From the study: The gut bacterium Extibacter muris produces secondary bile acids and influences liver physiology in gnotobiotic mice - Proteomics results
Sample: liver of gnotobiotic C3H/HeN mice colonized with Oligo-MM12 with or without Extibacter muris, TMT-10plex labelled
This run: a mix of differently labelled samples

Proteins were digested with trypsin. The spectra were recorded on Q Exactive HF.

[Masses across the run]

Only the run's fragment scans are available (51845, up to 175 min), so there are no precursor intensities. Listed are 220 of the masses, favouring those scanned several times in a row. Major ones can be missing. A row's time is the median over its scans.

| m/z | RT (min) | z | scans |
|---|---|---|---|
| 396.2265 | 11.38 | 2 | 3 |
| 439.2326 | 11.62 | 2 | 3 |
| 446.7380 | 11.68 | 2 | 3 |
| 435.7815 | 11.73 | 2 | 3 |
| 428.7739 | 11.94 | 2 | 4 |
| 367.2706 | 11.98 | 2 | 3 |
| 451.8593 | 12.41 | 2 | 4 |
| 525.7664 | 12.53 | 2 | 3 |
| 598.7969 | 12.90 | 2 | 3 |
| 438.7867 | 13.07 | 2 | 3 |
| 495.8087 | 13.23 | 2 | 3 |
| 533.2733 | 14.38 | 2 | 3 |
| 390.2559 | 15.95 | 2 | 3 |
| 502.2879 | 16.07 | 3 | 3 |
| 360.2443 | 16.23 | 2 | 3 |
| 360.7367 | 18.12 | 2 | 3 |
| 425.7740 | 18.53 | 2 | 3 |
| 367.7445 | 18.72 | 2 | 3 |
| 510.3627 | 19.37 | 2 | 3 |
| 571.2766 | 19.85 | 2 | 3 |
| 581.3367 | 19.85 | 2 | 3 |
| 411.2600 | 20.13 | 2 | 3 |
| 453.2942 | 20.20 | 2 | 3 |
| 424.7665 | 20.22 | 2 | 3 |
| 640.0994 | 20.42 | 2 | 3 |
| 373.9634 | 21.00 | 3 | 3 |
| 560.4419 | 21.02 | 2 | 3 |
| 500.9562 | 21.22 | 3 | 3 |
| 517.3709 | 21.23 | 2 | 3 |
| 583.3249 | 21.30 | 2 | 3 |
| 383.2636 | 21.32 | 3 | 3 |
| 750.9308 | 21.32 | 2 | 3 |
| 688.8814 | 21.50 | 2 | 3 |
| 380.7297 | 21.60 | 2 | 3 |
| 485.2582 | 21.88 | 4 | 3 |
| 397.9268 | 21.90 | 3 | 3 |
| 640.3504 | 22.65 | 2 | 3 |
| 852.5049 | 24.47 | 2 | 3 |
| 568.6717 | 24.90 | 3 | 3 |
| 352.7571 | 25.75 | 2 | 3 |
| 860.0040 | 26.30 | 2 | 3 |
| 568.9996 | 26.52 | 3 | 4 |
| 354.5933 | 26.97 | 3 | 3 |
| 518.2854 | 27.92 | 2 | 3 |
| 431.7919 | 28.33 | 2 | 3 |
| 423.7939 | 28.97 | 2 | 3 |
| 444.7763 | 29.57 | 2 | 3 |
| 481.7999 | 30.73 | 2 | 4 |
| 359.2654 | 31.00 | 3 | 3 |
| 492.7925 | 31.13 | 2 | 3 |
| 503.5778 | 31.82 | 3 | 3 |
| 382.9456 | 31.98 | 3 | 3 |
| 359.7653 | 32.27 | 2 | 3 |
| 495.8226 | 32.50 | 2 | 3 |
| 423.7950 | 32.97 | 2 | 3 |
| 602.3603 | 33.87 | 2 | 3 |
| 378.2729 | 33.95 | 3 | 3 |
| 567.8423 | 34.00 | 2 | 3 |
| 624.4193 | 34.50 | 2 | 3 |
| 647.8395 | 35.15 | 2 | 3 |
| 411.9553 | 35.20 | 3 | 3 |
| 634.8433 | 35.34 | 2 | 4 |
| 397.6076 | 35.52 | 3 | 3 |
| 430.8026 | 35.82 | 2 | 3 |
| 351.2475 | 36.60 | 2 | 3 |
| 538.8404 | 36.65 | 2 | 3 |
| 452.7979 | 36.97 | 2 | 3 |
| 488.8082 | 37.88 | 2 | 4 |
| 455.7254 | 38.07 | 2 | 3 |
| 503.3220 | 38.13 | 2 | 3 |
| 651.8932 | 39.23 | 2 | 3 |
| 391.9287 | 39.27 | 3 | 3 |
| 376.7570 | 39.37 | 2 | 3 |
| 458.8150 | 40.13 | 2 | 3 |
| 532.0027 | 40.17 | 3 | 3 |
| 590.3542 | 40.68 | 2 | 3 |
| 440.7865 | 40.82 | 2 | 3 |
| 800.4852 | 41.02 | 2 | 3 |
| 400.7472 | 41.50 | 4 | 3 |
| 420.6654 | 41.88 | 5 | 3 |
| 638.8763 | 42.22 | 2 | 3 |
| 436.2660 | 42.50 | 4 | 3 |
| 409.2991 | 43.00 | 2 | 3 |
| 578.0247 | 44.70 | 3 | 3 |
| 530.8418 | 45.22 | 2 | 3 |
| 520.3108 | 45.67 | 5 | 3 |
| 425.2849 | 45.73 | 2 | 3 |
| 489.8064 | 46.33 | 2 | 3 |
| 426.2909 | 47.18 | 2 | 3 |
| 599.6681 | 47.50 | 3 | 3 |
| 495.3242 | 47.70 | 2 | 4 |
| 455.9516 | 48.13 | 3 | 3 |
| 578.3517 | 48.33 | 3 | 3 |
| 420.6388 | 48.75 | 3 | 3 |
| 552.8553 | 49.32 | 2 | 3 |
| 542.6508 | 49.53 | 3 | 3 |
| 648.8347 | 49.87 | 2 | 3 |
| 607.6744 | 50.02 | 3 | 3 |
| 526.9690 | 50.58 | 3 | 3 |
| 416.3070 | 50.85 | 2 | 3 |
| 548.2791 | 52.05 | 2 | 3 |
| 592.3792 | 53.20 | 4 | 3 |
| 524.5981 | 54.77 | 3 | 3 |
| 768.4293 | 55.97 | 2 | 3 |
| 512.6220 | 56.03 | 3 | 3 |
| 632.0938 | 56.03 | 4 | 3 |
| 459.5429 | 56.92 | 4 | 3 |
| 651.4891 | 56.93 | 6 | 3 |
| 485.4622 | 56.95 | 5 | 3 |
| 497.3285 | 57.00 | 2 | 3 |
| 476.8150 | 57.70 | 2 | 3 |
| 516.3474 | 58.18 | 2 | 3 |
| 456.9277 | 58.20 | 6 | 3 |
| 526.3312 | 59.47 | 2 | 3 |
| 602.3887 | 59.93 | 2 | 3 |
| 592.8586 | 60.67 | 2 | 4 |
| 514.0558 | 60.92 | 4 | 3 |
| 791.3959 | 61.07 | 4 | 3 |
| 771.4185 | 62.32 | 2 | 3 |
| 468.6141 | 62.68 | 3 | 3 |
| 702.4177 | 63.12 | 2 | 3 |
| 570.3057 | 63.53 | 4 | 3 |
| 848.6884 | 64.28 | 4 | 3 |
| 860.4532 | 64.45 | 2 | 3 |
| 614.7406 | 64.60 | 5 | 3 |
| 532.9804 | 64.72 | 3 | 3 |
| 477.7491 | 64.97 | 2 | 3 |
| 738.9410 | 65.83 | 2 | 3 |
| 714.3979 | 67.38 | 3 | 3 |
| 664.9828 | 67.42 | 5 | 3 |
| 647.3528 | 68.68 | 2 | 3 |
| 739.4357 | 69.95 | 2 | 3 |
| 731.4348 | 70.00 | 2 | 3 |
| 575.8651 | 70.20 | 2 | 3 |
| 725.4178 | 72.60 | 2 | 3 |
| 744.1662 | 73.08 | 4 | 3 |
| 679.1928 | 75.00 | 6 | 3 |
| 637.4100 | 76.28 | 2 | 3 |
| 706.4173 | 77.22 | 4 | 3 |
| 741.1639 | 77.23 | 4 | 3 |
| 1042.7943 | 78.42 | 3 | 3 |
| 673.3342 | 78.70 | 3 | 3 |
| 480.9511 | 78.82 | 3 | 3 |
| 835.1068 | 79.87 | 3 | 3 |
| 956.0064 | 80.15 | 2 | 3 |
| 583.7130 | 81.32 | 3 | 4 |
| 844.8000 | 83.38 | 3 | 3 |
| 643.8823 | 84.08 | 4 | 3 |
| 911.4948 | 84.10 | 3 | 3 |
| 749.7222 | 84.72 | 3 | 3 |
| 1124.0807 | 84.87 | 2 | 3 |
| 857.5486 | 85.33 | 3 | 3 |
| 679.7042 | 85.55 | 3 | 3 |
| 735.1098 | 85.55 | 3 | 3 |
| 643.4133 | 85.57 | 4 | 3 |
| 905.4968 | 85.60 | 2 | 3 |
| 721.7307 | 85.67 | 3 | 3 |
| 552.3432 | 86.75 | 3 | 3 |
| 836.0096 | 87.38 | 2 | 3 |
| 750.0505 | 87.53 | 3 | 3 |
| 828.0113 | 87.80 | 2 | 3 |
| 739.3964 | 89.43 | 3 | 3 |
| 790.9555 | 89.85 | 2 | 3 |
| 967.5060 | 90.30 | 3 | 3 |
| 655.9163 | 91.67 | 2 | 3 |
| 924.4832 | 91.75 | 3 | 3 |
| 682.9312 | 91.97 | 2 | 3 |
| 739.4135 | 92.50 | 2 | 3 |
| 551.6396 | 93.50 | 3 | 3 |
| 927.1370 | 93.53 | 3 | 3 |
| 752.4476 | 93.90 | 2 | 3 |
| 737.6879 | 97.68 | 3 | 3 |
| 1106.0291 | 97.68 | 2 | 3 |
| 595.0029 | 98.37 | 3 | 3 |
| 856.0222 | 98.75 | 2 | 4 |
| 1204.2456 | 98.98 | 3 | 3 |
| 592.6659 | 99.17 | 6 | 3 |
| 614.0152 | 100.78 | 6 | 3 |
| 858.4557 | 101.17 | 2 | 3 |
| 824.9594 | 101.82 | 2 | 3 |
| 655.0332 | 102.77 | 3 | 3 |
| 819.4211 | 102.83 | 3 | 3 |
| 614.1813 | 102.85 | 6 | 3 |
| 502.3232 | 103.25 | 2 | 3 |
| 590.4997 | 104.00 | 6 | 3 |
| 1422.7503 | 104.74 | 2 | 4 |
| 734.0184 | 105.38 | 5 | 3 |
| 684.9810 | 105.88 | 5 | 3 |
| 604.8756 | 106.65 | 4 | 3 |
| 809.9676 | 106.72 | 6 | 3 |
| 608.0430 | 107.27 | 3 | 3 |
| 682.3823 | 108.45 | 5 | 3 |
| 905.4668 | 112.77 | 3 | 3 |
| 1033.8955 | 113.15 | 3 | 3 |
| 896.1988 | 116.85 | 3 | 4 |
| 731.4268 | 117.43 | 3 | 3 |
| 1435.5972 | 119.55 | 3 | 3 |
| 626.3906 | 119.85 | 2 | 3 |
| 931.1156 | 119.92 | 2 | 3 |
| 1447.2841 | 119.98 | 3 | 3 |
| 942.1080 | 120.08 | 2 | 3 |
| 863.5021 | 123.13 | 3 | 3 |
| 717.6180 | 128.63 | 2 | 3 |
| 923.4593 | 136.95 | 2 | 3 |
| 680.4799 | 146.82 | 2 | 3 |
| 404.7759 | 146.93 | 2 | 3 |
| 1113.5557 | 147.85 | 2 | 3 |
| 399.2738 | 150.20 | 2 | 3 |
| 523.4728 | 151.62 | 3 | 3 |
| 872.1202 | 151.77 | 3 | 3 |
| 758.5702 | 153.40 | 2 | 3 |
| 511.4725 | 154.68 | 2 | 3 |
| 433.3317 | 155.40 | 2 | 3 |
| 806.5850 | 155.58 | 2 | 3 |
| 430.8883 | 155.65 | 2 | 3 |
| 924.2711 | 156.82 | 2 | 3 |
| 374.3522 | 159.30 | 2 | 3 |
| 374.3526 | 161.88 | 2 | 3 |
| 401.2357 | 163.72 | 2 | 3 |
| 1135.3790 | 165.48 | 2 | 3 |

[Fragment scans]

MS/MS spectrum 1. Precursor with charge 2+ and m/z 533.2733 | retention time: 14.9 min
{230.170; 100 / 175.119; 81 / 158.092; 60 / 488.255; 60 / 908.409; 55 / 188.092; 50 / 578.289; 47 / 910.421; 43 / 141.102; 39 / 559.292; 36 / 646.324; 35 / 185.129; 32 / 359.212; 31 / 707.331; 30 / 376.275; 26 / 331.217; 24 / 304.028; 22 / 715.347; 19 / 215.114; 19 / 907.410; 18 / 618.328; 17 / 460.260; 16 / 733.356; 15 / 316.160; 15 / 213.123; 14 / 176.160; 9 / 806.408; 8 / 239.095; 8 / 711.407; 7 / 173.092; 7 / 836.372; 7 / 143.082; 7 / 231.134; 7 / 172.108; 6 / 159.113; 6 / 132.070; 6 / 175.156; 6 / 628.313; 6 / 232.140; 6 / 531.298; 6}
Candidate: [TMT6plex]-EEASSTGR
Confidence: confident
Protein: Major urinary protein 11 (Mup11, P04938) (or a close relative)
Fragment annotation: y1 at 175.119, y2 at 232.140, y6 at 578.289, y7 at 707.331, b1 at 359.212, b2 at 488.255, b3 at 559.292, b4 at 646.324, b5 at 733.356, y1-NH3 at 158.092, y2-NH3 at 215.114, y3-NH3 at 316.160, b4-H2O at 628.313, b5-H2O at 715.347, a1 at 331.217, a2 at 460.260, a3 at 531.298, a4 at 618.328, intact tag at 230.170

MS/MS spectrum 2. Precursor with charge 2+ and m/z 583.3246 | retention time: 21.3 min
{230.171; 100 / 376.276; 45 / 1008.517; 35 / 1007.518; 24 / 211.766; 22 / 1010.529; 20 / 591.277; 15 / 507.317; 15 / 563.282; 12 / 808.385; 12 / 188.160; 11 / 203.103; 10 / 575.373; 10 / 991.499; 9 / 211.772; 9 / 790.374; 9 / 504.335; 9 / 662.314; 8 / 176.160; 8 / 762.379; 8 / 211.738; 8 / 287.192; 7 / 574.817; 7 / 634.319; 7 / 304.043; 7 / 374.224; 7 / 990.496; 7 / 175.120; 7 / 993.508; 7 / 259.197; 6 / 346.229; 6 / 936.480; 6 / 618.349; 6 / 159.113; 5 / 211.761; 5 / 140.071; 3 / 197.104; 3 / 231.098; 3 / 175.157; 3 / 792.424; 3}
Candidate: [TMT6plex]-GSGC[Carbamidomethyl]AQK[TMT6plex]
Confidence: confident
Protein: Serine protease 1 (PRSS1, P00760, Bos taurus), a common contaminant
Fragment annotation: y1 at 376.276, y2 at 504.335, y3 at 575.373, y5 at 792.424, b1 at 287.192, b2 at 374.224, b4 at 591.277, b5 at 662.314, b6 at 790.374, a1 at 259.197, a2 at 346.229, a4 at 563.282, a5 at 634.319, a6 at 762.379, precursor-NH3++ at 574.817, intact tag at 230.171

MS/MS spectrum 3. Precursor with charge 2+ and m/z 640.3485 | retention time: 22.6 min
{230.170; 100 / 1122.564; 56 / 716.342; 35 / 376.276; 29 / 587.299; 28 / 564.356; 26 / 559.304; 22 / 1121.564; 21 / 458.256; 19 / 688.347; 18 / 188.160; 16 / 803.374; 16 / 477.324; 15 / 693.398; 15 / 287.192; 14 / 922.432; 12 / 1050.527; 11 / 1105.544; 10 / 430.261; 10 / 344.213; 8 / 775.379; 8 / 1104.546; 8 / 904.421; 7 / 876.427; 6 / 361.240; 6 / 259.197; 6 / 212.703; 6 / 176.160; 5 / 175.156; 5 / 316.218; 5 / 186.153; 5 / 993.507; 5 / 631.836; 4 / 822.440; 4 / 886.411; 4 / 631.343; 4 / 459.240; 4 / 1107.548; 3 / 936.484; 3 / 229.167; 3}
Candidate: [TMT6plex]-GGNEESTK[TMT6plex]
Confidence: confident
Protein: Superoxide dismutase [Cu-Zn] (Sod1, P08228)
Fragment annotation: y1 at 376.276, y2 at 477.324, y3 at 564.356, y4 at 693.398, y5 at 822.440, y6 at 936.484, y7 at 993.507, b1 at 287.192, b2 at 344.213, b3 at 458.256, b4 at 587.299, b5 at 716.342, b6 at 803.374, b7 at 904.421, b7-H2O at 886.411, a1 at 259.197, a2 at 316.218, a3 at 430.261, a4 at 559.304, a5 at 688.347, a6 at 775.379, a7 at 876.427, precursor-H2O++ at 631.343, precursor-NH3++ at 631.836, intact tag at 230.170

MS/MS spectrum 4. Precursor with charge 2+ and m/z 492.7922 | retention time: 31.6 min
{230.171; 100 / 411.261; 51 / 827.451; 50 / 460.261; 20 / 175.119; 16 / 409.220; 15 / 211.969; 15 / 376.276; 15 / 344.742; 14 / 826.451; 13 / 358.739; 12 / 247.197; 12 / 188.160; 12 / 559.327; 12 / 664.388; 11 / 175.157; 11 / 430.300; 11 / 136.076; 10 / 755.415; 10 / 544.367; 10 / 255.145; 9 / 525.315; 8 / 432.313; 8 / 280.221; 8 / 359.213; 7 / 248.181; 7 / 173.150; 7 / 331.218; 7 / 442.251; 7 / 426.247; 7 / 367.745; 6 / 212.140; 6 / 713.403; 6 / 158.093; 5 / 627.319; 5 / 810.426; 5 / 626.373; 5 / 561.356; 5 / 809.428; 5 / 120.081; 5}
Candidate: [TMT6plex]-TEVPGPR
Confidence: probable
Protein: 4-aminobutyrate aminotransferase, mitochondrial (Abat, P61922)
Fragment annotation: y1 at 175.119, y4 at 426.247, y5 at 525.315, b1 at 331.218, b2 at 460.261, b3 at 559.327, b5 at 713.403, y1-NH3 at 158.093, y2-NH3 at 255.145, y4-NH3 at 409.220, b2-H2O at 442.251, intact tag at 230.171

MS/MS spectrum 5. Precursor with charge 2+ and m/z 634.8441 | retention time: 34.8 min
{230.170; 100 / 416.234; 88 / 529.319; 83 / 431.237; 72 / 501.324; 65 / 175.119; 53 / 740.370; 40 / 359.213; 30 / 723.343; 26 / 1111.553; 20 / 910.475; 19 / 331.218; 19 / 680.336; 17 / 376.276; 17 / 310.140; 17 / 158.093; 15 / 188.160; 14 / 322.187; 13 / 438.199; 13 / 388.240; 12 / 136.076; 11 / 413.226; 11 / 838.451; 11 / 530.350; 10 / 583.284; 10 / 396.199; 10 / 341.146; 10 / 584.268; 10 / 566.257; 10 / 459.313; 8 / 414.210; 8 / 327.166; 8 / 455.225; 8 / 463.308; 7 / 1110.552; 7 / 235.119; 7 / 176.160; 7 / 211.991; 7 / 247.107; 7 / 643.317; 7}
Candidate: [TMT6plex]-EGIPPDQQR
Confidence: confident
Protein: Ubiquitin-ribosomal protein eS31 fusion protein (Rps27a, P62983) (or a close relative)
Fragment annotation: y1 at 175.119, y3 at 431.237, y5 at 643.317, y6 at 740.370, y8 at 910.475, b1 at 359.213, b2 at 416.234, b3 at 529.319, b6 at 838.451, y1-NH3 at 158.093, y3-H2O at 413.226, y3-NH3 at 414.210, y6-NH3 at 723.343, a1 at 331.218, a2 at 388.240, a3 at 501.324, internal PPD at 310.140, internal PDQ at 341.146, internal PPDQ at 438.199, internal PPDQQ at 566.257, intact tag at 230.170

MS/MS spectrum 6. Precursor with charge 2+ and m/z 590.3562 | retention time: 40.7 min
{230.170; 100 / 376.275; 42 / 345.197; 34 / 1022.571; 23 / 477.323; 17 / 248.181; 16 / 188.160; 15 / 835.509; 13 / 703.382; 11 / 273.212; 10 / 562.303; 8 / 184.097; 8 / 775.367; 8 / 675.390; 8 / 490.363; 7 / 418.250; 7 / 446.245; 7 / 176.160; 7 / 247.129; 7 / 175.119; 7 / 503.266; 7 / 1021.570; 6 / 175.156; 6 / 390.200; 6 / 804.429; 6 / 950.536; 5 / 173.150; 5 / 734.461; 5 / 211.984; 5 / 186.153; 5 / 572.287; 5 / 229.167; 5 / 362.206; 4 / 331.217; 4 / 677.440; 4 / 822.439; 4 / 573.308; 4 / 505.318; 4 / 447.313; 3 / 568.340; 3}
Candidate: [TMT6plex]-DTGSLTK[TMT6plex]
Confidence: probable
Protein: Methionine-R-sulfoxide reductase B2, mitochondrial (Msrb2, Q78J03)
Fragment annotation: y1 at 376.275, y2 at 477.323, y4 at 677.440, y5 at 734.461, y6 at 835.509, b1 at 345.197, b2 at 446.245, b3 at 503.266, b5 at 703.382, b6 at 804.429, b4-H2O at 572.287, a5 at 675.390, intact tag at 230.170

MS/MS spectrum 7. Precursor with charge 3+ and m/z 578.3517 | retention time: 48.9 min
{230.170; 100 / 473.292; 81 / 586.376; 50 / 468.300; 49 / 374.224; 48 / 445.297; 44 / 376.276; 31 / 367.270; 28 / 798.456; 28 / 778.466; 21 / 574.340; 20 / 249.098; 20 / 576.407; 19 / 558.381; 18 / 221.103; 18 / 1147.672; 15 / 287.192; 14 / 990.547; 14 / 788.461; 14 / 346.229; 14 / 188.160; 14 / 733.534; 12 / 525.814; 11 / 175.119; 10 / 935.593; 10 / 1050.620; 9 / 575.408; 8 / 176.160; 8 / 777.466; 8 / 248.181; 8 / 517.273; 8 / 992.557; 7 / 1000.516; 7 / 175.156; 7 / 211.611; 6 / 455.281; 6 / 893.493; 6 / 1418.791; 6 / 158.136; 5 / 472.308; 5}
Candidate: [TMT6plex]-GSVLPN[Deamidated]SDK[TMT6plex]K[TMT6plex]
Confidence: confident
Protein: Sterol carrier protein 2 (Scp2, P32020)
Fragment annotation: y1 at 376.276, y2 at 733.534, y2++ at 367.270, y4 at 935.593, y4++ at 468.300, y5 at 1050.620, y5++ at 525.814, y6 at 1147.672, y6++ at 574.340, b1 at 287.192, b2 at 374.224, b3 at 473.292, b4 at 586.376, b6 at 798.456, b8 at 1000.516, b3-H2O at 455.281, a2 at 346.229, a3 at 445.297, a4 at 558.381, intact tag at 230.170

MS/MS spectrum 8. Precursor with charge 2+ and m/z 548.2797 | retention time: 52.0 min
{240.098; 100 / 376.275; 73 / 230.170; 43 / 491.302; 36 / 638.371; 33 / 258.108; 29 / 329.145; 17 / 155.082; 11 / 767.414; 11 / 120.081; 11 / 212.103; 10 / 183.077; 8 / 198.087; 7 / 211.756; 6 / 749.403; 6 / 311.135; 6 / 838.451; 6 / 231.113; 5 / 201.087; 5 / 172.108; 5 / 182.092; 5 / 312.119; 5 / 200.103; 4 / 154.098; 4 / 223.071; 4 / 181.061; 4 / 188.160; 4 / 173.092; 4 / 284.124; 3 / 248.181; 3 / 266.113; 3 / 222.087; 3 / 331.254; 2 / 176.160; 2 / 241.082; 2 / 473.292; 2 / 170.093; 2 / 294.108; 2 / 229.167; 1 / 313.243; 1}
Candidate: [Acetyl]-SQAEFDK[TMT6plex]
Confidence: confident
Protein: Acyl-CoA-binding protein (Dbi, P31786)
Fragment annotation: y1 at 376.275, y2 at 491.302, y3 at 638.371, y4 at 767.414, y5 at 838.451, b2 at 258.108, b3 at 329.145, y2-H2O at 473.292, y4-H2O at 749.403, b2-H2O at 240.098, b2-NH3 at 241.082, b3-H2O at 311.135, b3-NH3 at 312.119, internal QA-CO at 172.108, internal AE-CO at 173.092, internal AE-H2O at 183.077, internal QA at 200.103, internal AE at 201.087, imm. F at 120.081, intact tag at 230.170

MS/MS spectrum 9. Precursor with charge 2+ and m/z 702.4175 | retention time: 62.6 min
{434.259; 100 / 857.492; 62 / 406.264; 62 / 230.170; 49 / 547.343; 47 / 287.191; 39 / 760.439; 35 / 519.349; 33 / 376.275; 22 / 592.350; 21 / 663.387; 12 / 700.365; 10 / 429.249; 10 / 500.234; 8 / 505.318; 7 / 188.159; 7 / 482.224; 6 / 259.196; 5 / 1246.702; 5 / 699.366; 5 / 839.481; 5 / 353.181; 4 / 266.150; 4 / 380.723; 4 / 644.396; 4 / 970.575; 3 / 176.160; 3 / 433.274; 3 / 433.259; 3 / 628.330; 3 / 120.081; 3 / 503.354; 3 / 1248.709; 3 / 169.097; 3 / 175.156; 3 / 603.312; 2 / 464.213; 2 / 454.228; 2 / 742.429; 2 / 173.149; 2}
Candidate: [TMT6plex]-GFLPPASEK[TMT6plex]
Confidence: confident
Protein: Betaine--homocysteine S-methyltransferase 1 (Bhmt, O35490) (or a close relative)
Fragment annotation: y1 at 376.275, y2 at 505.318, y3 at 592.350, y4 at 663.387, y5 at 760.439, y5++ at 380.723, y6 at 857.492, y6++ at 429.249, y7 at 970.575, b1 at 287.191, b2 at 434.259, b3 at 547.343, b4 at 644.396, y5-H2O at 742.429, y6-H2O at 839.481, a1 at 259.196, a2 at 406.264, a3 at 519.349, internal PA at 169.097, internal PPA at 266.150, internal PPAS at 353.181, internal PPASE at 482.224, imm. F at 120.081, intact tag at 230.170

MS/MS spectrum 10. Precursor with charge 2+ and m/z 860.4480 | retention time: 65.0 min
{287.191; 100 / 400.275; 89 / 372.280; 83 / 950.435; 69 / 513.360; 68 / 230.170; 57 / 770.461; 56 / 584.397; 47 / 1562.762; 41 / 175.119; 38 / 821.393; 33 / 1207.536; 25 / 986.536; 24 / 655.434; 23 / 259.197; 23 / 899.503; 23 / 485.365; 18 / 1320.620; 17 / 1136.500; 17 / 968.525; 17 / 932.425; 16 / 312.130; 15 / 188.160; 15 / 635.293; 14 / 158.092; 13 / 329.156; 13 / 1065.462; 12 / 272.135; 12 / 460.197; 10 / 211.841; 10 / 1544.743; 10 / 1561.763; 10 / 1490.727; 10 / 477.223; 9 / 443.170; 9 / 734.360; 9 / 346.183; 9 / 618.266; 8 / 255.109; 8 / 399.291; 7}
Candidate: [TMT6plex]-GILAADESVGTMGNR
Confidence: confident
Protein: Fructose-bisphosphate aldolase B (Aldob, Q91Y97)
Fragment annotation: y1 at 175.119, y3 at 346.183, y4 at 477.223, y6 at 635.293, y7 at 734.360, y8 at 821.393, y9 at 950.435, y10 at 1065.462, y11 at 1136.500, y12 at 1207.536, y13 at 1320.620, b1 at 287.191, b2 at 400.275, b3 at 513.360, b4 at 584.397, b5 at 655.434, b6 at 770.461, b7 at 899.503, b8 at 986.536, y1-NH3 at 158.092, y2-NH3 at 272.135, y3-NH3 at 329.156, y4-NH3 at 460.197, y6-NH3 at 618.266, y9-H2O at 932.425, b8-H2O at 968.525, a1 at 259.197, a2 at 372.280, a3 at 485.365, intact tag at 230.170

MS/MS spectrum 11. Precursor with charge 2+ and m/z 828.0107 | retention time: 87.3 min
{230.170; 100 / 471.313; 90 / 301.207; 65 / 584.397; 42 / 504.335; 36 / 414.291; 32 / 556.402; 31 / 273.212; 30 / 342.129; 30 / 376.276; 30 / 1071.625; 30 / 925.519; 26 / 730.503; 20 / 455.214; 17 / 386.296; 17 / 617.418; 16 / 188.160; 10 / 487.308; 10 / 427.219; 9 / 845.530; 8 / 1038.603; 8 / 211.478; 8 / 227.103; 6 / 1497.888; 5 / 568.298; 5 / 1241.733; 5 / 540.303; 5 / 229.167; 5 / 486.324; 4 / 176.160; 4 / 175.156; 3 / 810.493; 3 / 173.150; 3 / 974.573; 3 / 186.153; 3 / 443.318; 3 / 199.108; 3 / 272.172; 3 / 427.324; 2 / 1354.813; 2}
Candidate: [TMT6plex]-AIGLPEDLIQK[TMT6plex]
Confidence: confident
Protein: Fatty acid-binding protein, liver (Fabp1, P12710)
Fragment annotation: y1 at 376.276, y2 at 504.335, y3 at 617.418, y4 at 730.503, y5 at 845.530, y6 at 974.573, y7 at 1071.625, y9 at 1241.733, y10 at 1354.813, b1 at 301.207, b2 at 414.291, b3 at 471.313, b4 at 584.397, b6 at 810.493, b7 at 925.519, b8 at 1038.603, y2-H2O at 486.324, y2-NH3 at 487.308, a1 at 273.212, a2 at 386.296, a3 at 443.318, a4 at 556.402, internal PE-CO at 199.108, internal PE at 227.103, internal PED at 342.129, internal LPED at 455.214, internal PEDLI at 568.298, intact tag at 230.170

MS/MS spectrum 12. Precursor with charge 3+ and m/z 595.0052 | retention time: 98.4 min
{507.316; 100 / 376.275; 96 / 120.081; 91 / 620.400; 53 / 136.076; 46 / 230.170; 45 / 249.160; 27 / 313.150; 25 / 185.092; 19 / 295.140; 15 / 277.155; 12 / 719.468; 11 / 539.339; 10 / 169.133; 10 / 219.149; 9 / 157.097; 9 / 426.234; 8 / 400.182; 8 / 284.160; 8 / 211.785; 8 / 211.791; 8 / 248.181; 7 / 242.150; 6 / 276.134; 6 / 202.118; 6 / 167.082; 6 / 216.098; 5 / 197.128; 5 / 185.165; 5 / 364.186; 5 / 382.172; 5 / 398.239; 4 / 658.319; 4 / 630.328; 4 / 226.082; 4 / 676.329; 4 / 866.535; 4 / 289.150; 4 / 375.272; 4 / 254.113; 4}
Candidate: LYSPSQIGAFVLMK[TMT6plex]
Confidence: confident
Protein: Stress-70 protein, mitochondrial (Hspa9, P38647)
Fragment annotation: y1 at 376.275, y2 at 507.316, y3 at 620.400, y4 at 719.468, y5 at 866.535, b2 at 277.155, b3 at 364.186, b6 at 676.329, b6-H2O at 658.319, a2 at 249.160, internal SP-CO at 157.097, internal SP-H2O at 167.082, internal SP at 185.092, internal SQ at 216.098, internal QI at 242.150, internal GAF at 276.134, internal PSQ-H2O at 295.140, internal PSQ at 313.150, internal SPSQ at 400.182, internal PSQI at 426.234, imm. F at 120.081, imm. Y at 136.076, intact tag at 230.170

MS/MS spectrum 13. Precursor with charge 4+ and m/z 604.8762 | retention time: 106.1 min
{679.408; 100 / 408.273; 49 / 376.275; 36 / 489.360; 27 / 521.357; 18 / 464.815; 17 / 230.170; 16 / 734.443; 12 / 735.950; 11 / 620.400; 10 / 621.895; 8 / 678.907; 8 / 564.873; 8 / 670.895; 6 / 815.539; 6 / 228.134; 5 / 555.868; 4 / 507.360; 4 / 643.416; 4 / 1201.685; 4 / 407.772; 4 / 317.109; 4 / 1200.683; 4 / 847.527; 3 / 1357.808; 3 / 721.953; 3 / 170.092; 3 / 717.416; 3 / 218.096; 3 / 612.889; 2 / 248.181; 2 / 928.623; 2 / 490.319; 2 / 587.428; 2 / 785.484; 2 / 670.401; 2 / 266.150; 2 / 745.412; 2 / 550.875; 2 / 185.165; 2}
Candidate: [TMT6plex]-K[TMT6plex]LDILSNDLVINMLK[TMT6plex]
Confidence: confident
Protein: Fructose-1,6-bisphosphatase 1 (Fbp1, Q9QXD6)
Fragment annotation: y1 at 376.275, y2 at 489.360, y3 at 620.400, y4 at 734.443, y5 at 847.527, b1 at 587.428, b3 at 815.539, b3++ at 408.273, b4 at 928.623, b4++ at 464.815, b5++ at 521.357, b6++ at 564.873, b7++ at 621.895, b8 at 1357.808, b8++ at 679.408, b9++ at 735.950, b10++ at 785.484, y4-NH3 at 717.416, b6-H2O++ at 555.868, b7-H2O++ at 612.889, b8-H2O++ at 670.401, b8-NH3++ at 670.895, internal IN at 228.134, internal SND at 317.109, intact tag at 230.170

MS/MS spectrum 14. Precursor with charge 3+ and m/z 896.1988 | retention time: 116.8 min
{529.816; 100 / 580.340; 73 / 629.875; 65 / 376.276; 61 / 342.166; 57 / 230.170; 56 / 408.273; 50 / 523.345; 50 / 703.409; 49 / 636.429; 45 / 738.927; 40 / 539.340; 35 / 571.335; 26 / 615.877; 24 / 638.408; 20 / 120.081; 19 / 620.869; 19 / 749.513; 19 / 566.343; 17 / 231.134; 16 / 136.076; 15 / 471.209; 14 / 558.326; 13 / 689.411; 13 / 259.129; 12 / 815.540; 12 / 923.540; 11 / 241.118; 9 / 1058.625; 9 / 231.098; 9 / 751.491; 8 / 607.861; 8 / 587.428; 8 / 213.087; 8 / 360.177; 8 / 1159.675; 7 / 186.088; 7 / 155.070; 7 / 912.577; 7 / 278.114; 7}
Candidate: [TMT6plex]-K[TMT6plex]LDQDTVFALANYILFK[TMT6plex]
Confidence: confident
Protein: Alpha-1-antitrypsin 1-4 (Serpina1d, Q00897) (or a close relative)
Fragment annotation: y1 at 376.276, y2 at 523.345, y3 at 636.429, y4 at 749.513, y5 at 912.577, b1 at 587.428, b3 at 815.540, b3++ at 408.273, b5 at 1058.625, b5++ at 529.816, b6 at 1159.675, b6++ at 580.340, b7++ at 629.875, b8++ at 703.409, b9++ at 738.927, b6-H2O++ at 571.335, b7-H2O++ at 620.869, internal AN at 186.088, internal NY at 278.114, imm. F at 120.081, imm. Y at 136.076, intact tag at 230.170

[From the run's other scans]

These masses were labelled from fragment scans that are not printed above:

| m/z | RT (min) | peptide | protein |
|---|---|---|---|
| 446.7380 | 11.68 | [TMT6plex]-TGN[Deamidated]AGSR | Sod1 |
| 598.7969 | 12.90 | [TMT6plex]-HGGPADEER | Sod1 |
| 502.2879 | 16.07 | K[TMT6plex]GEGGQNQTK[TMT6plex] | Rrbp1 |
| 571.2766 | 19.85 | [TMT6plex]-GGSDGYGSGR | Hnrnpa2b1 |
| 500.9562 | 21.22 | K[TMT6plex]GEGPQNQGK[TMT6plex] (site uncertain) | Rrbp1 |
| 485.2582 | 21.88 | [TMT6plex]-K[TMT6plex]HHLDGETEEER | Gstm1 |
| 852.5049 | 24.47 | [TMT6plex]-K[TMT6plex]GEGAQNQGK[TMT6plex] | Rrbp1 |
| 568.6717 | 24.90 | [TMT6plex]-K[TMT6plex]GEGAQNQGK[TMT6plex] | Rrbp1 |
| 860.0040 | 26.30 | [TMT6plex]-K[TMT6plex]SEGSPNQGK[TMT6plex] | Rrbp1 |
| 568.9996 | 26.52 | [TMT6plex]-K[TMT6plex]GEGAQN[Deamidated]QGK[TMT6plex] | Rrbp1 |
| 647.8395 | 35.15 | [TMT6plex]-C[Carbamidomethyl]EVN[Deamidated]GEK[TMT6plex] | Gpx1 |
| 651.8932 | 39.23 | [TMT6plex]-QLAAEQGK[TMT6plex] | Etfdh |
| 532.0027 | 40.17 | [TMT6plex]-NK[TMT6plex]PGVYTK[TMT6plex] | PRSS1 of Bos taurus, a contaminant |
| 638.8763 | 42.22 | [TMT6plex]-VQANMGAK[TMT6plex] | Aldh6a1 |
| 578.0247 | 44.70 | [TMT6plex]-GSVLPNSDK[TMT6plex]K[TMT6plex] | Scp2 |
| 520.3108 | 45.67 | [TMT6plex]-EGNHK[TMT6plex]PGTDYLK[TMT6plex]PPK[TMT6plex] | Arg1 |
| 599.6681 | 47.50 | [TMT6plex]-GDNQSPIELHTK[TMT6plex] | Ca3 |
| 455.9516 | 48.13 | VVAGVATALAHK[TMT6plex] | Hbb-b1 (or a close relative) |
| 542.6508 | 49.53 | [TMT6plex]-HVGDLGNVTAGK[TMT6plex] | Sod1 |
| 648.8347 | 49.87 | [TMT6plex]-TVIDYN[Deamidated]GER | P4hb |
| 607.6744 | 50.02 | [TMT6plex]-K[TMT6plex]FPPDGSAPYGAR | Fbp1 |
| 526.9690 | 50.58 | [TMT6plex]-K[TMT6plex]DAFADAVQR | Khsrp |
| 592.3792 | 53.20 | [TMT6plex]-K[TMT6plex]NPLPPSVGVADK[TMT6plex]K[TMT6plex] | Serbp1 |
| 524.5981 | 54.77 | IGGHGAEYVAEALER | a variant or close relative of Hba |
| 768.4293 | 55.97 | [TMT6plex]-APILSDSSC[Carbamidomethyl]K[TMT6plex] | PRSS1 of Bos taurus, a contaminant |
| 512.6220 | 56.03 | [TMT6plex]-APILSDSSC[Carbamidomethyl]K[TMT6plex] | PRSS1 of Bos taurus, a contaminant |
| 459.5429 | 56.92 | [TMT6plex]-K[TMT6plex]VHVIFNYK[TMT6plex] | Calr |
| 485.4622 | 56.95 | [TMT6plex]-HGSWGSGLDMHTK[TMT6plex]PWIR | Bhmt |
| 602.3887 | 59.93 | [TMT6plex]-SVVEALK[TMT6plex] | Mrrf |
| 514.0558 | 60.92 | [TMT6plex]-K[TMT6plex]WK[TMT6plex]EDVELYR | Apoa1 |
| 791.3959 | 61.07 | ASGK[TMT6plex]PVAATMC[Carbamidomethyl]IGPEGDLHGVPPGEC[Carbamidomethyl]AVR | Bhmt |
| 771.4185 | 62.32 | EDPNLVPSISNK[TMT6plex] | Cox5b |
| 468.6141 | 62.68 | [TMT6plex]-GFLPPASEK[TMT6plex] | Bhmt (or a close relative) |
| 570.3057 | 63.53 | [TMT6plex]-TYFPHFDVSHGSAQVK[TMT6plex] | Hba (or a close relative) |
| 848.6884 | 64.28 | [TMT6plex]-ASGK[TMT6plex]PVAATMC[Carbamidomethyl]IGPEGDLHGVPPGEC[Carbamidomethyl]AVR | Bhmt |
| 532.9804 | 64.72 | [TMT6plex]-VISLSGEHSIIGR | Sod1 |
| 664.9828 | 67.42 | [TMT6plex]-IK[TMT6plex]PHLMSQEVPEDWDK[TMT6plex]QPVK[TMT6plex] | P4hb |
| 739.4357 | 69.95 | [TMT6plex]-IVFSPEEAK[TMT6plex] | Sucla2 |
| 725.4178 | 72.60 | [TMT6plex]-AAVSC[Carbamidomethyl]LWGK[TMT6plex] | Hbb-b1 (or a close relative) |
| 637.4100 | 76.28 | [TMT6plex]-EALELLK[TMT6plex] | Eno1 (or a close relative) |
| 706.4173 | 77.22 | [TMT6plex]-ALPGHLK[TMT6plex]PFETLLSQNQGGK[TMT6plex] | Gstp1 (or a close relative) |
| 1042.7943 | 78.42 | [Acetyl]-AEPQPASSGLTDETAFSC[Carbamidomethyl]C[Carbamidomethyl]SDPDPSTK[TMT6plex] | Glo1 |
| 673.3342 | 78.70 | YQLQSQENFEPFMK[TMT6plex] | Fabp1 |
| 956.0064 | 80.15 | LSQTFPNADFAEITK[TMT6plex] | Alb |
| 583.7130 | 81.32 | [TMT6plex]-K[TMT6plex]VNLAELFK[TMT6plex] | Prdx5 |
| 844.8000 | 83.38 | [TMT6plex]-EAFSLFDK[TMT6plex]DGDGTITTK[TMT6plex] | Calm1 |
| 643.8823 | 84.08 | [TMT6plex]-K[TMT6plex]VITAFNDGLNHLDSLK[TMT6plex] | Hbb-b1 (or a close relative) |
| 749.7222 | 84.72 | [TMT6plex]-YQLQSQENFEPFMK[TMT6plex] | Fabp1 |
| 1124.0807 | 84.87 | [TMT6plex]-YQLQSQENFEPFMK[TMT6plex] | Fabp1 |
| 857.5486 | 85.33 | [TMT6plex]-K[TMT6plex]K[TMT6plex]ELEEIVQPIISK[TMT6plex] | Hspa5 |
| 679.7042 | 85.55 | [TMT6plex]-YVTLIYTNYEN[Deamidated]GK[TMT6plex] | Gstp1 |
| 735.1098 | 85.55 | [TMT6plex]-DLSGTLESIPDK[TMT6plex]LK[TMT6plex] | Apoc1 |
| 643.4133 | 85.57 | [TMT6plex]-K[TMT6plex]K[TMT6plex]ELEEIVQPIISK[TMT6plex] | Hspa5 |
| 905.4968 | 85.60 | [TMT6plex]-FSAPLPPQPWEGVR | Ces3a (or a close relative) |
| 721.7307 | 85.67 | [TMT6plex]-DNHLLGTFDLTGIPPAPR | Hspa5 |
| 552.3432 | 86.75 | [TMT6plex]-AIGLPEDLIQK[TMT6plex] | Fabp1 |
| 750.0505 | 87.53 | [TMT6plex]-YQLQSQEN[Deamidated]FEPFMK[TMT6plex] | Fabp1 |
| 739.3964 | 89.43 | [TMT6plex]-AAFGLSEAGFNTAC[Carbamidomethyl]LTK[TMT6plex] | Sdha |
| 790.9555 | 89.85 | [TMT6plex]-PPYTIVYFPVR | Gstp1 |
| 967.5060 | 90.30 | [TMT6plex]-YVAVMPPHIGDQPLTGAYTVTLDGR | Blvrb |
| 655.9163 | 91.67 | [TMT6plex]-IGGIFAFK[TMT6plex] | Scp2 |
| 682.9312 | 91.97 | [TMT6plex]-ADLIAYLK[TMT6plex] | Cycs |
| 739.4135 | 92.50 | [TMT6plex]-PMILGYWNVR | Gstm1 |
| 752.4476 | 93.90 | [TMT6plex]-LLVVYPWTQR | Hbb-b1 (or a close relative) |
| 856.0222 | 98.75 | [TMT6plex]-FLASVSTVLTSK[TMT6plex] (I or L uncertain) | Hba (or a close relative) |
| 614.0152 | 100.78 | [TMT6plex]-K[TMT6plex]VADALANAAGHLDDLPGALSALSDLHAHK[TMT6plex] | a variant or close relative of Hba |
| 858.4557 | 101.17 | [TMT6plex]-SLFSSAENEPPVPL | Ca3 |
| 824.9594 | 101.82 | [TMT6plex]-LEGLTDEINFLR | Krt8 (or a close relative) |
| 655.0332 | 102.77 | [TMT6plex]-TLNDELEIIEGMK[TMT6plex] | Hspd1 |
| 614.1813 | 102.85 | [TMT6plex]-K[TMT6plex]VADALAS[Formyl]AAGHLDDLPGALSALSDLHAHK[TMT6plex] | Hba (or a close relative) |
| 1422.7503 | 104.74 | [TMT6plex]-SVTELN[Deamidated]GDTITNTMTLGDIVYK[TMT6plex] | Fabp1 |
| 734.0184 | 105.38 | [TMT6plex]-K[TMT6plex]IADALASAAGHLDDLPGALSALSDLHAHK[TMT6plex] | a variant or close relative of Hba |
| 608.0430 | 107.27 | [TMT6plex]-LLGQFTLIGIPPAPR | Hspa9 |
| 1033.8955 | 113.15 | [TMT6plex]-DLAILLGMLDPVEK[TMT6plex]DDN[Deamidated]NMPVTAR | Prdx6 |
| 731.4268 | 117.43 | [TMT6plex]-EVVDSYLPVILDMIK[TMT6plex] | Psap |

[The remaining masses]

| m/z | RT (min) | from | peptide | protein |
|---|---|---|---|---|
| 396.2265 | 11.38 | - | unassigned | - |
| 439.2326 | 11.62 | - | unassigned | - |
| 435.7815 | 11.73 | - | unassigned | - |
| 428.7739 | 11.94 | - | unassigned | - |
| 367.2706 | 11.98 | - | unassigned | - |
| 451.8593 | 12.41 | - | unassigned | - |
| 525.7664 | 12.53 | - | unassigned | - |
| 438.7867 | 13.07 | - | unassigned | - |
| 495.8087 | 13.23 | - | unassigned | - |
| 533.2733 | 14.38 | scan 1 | [TMT6plex]-EEASSTGR | Mup11 (or a close relative) |
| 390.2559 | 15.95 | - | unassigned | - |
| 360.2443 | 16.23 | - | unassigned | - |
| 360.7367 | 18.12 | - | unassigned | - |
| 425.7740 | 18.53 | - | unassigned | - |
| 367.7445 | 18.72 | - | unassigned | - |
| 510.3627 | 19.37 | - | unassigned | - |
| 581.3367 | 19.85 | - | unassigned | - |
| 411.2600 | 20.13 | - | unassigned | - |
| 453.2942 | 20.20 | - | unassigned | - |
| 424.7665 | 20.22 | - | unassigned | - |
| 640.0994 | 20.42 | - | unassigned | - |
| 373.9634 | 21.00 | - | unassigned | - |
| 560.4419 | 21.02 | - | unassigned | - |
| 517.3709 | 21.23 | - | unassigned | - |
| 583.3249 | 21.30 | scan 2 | [TMT6plex]-GSGC[Carbamidomethyl]AQK[TMT6plex] | PRSS1 of Bos taurus, a contaminant |
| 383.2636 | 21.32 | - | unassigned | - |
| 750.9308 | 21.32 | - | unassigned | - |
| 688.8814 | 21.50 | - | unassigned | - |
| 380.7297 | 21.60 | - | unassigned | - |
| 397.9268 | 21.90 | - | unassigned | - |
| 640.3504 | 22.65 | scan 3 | [TMT6plex]-GGNEESTK[TMT6plex] | Sod1 |
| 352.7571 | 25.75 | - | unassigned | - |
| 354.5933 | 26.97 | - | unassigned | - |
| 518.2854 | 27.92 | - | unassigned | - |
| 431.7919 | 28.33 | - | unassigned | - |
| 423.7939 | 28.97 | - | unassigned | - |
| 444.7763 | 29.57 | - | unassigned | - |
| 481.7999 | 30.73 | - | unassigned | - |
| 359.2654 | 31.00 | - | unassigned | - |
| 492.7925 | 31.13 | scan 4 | [TMT6plex]-TEVPGPR | Abat |
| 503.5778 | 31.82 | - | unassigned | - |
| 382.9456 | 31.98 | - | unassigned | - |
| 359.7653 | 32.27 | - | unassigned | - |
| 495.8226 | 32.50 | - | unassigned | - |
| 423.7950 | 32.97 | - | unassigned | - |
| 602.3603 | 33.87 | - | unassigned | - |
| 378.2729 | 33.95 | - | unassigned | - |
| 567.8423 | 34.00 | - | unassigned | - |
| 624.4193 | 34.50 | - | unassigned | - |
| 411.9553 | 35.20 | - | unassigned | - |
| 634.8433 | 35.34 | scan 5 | [TMT6plex]-EGIPPDQQR | Rps27a (or a close relative) |
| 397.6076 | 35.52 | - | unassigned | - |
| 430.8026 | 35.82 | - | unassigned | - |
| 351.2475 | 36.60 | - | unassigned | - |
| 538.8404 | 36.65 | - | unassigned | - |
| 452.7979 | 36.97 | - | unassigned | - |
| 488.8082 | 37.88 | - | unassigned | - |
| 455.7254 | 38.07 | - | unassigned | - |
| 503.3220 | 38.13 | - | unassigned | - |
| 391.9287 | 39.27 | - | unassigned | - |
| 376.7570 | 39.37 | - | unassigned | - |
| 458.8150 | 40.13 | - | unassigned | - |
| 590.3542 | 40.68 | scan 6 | [TMT6plex]-DTGSLTK[TMT6plex] | Msrb2 |
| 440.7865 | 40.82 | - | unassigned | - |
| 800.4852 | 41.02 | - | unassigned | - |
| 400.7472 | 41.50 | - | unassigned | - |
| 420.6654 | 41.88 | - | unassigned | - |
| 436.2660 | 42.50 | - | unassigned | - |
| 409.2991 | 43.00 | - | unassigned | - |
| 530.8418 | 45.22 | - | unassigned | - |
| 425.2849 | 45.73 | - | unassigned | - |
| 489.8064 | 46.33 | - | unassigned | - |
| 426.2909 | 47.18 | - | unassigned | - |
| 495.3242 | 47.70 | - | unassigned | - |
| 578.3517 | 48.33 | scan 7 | [TMT6plex]-GSVLPN[Deamidated]SDK[TMT6plex]K[TMT6plex] | Scp2 |
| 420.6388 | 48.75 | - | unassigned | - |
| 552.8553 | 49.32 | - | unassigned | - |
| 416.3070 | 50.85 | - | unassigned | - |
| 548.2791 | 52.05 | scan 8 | [Acetyl]-SQAEFDK[TMT6plex] | Dbi |
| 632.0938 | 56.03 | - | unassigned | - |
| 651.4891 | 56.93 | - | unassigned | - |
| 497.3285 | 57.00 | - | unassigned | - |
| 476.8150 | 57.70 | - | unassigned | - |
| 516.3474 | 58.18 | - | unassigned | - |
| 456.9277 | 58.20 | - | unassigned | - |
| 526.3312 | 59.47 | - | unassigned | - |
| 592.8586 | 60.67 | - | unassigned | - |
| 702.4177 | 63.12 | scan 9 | [TMT6plex]-GFLPPASEK[TMT6plex] | Bhmt (or a close relative) |
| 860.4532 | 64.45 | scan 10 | [TMT6plex]-GILAADESVGTMGNR | Aldob |
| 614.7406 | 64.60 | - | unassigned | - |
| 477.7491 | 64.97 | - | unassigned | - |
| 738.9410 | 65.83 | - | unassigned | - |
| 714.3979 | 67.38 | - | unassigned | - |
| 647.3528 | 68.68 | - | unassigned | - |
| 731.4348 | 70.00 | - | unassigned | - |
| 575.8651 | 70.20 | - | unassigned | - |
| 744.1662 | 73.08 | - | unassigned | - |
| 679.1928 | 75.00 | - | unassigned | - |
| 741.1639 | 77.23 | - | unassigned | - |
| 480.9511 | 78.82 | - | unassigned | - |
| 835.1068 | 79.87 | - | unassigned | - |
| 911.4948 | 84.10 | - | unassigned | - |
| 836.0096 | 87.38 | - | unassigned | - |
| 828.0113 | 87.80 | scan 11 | [TMT6plex]-AIGLPEDLIQK[TMT6plex] | Fabp1 |
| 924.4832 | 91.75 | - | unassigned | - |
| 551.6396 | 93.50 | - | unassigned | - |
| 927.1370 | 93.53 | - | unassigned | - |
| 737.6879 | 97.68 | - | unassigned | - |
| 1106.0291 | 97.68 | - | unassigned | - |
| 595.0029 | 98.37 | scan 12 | LYSPSQIGAFVLMK[TMT6plex] | Hspa9 |
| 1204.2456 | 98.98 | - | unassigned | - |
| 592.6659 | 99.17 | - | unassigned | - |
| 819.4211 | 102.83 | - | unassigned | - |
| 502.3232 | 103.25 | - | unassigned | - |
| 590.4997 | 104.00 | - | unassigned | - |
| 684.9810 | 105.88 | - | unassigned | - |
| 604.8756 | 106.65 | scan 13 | [TMT6plex]-K[TMT6plex]LDILSNDLVINMLK[TMT6plex] | Fbp1 |
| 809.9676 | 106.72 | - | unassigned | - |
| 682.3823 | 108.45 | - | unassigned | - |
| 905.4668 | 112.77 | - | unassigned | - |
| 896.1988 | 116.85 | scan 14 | [TMT6plex]-K[TMT6plex]LDQDTVFALANYILFK[TMT6plex] | Serpina1d (or a close relative) |
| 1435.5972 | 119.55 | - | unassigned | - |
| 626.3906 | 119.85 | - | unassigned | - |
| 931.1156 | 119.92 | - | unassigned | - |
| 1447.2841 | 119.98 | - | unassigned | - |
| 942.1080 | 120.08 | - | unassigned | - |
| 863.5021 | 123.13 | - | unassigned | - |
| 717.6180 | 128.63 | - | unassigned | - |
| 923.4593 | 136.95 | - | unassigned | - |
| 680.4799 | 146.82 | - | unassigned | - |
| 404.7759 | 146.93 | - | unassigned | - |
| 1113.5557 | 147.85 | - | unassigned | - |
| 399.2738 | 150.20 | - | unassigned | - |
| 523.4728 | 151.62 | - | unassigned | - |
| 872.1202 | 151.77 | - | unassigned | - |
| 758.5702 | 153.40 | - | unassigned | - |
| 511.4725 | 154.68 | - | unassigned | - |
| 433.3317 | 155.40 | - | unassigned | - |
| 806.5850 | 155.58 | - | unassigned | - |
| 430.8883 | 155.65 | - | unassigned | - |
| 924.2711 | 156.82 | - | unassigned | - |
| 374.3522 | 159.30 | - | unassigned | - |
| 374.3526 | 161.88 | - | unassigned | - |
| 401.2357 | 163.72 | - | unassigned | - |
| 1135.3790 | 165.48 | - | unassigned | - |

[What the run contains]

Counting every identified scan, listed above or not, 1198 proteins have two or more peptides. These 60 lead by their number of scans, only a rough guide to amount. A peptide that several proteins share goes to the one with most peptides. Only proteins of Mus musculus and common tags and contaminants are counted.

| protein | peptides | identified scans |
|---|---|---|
| Fatty acid-binding protein, liver (Fabp1, P12710) | 22 | 501 |
| 60 kDa heat shock protein, mitochondrial (Hspd1, P63038) | 53 | 320 |
| Protein disulfide-isomerase (P4hb, P09103) | 59 | 232 |
| Betaine--homocysteine S-methyltransferase 1 (Bhmt, O35490) | 43 | 229 |
| Ribosome-binding protein 1 (Rrbp1, Q99PL5) | 100 | 208 |
| Carbamoyl-phosphate synthase [ammonia], mitochondrial (Cps1, Q8C196) | 97 | 208 |
| Albumin (Alb, P07724) | 61 | 177 |
| Serine protease 1 (PRSS1, P00760, Bos taurus), a common contaminant | 30 | 177 |
| Hemoglobin subunit alpha (Hba, P01942) | 39 | 169 |
| Endoplasmic reticulum chaperone BiP (Hspa5, P20029) | 50 | 159 |
| Sterol carrier protein 2 (Scp2, P32020) | 46 | 156 |
| Hemoglobin subunit beta-1 (Hbb-b1, P02088) | 33 | 148 |
| Stress-70 protein, mitochondrial (Hspa9, P38647) | 53 | 124 |
| Major urinary protein 11 (Mup11, P04938) (or a close relative) | 31 | 119 |
| Spectrin alpha chain, non-erythrocytic 1 (Sptan1, P16546) | 93 | 117 |
| Fructose-1,6-bisphosphatase 1 (Fbp1, Q9QXD6) | 31 | 112 |
| Carbonic anhydrase 3 (Ca3, P16015) | 30 | 100 |
| ATP synthase F(1) complex catalytic subunit beta, mitochondrial (Atp5f1b, P56480) | 40 | 97 |
| Heat shock cognate 71 kDa protein (Hspa8, P63017) | 42 | 96 |
| Keratin, type II cytoskeletal 8 (Krt8, P11679) | 44 | 95 |
| 3-ketoacyl-CoA thiolase, mitochondrial (Acaa2, Q8BWT1) | 34 | 93 |
| Arginase-1 (Arg1, Q61176) | 32 | 92 |
| Catalase (Cat, P24270) | 41 | 84 |
| Keratin, type I cytoskeletal 18 (Krt18, P05784) | 37 | 81 |
| Apolipoprotein A-I (Apoa1, Q00623) | 31 | 77 |
| Peroxiredoxin-6 (Prdx6, O08709) | 30 | 77 |
| Transitional endoplasmic reticulum ATPase (Vcp, Q01853) | 43 | 76 |
| Protein disulfide-isomerase A3 (Pdia3, P27773) | 39 | 76 |
| ATP synthase F(1) complex subunit alpha, mitochondrial (Atp5f1a, Q03265) | 34 | 73 |
| Calreticulin (Calr, P14211) | 34 | 71 |
| Alpha-enolase (Eno1, P17182) | 26 | 68 |
| Superoxide dismutase [Cu-Zn] (Sod1, P08228) | 19 | 68 |
| Fructose-bisphosphate aldolase B (Aldob, Q91Y97) | 32 | 65 |
| Glutathione peroxidase 1 (Gpx1, P11352) | 26 | 64 |
| Acyl-CoA-binding protein (Dbi, P31786) | 13 | 61 |
| Stress-induced-phosphoprotein 1 (Stip1, Q60864) | 41 | 60 |
| Electron transfer flavoprotein subunit alpha, mitochondrial (Etfa, Q99LC5) | 23 | 59 |
| Triosephosphate isomerase (Tpi1, P17751) | 22 | 58 |
| Talin-1 (Tln1, P26039) | 51 | 56 |
| Nucleolin (Ncl, P09405) | 42 | 56 |
| Regucalcin (Rgn, Q64374) | 23 | 56 |
| Selenium-binding protein 2 (Selenbp2, Q63836) | 34 | 55 |
| Cytosol aminopeptidase (Lap3, Q9CPY7) | 31 | 55 |
| Lactoylglutathione lyase (Glo1, Q9CPU0) | 24 | 54 |
| Vigilin (Hdlbp, Q8VDJ3) | 44 | 53 |
| 2-iminobutanoate/2-iminopropanoate deaminase (Rida, P52760) | 16 | 52 |
| 10 kDa heat shock protein, mitochondrial (Hspe1, Q64433) | 14 | 52 |
| Pyruvate carboxylase, mitochondrial (Pc, Q05920) | 37 | 50 |
| Argininosuccinate synthase (Ass1, P16460) | 27 | 50 |
| Acetyl-CoA acetyltransferase, mitochondrial (Acat1, Q8QZT1) | 20 | 48 |
| Hemoglobin subunit beta-2 (Hbb-b2, P02089) | 16 | 48 |
| Aldehyde dehydrogenase 1A1 (Aldh1a1, P24549) | 26 | 47 |
| Glutathione S-transferase P 1 (Gstp1, P19157) | 17 | 47 |
| Endoplasmin (Hsp90b1, P08113) | 33 | 46 |
| Aldehyde oxidase 3 (Aox3, G3X982) | 32 | 46 |
| Heterogeneous nuclear ribonucleoproteins A2/B1 (Hnrnpa2b1, O88569) | 24 | 46 |
| Peptidyl-prolyl cis-trans isomerase A (Ppia, P17742) | 15 | 46 |
| Polyadenylate-binding protein 1 (Pabpc1, P29341) | 34 | 45 |
| Serotransferrin (Tf, Q921I1) | 31 | 45 |
| Isocitrate dehydrogenase [NADP] cytoplasmic (Idh1, O88844) | 29 | 45 |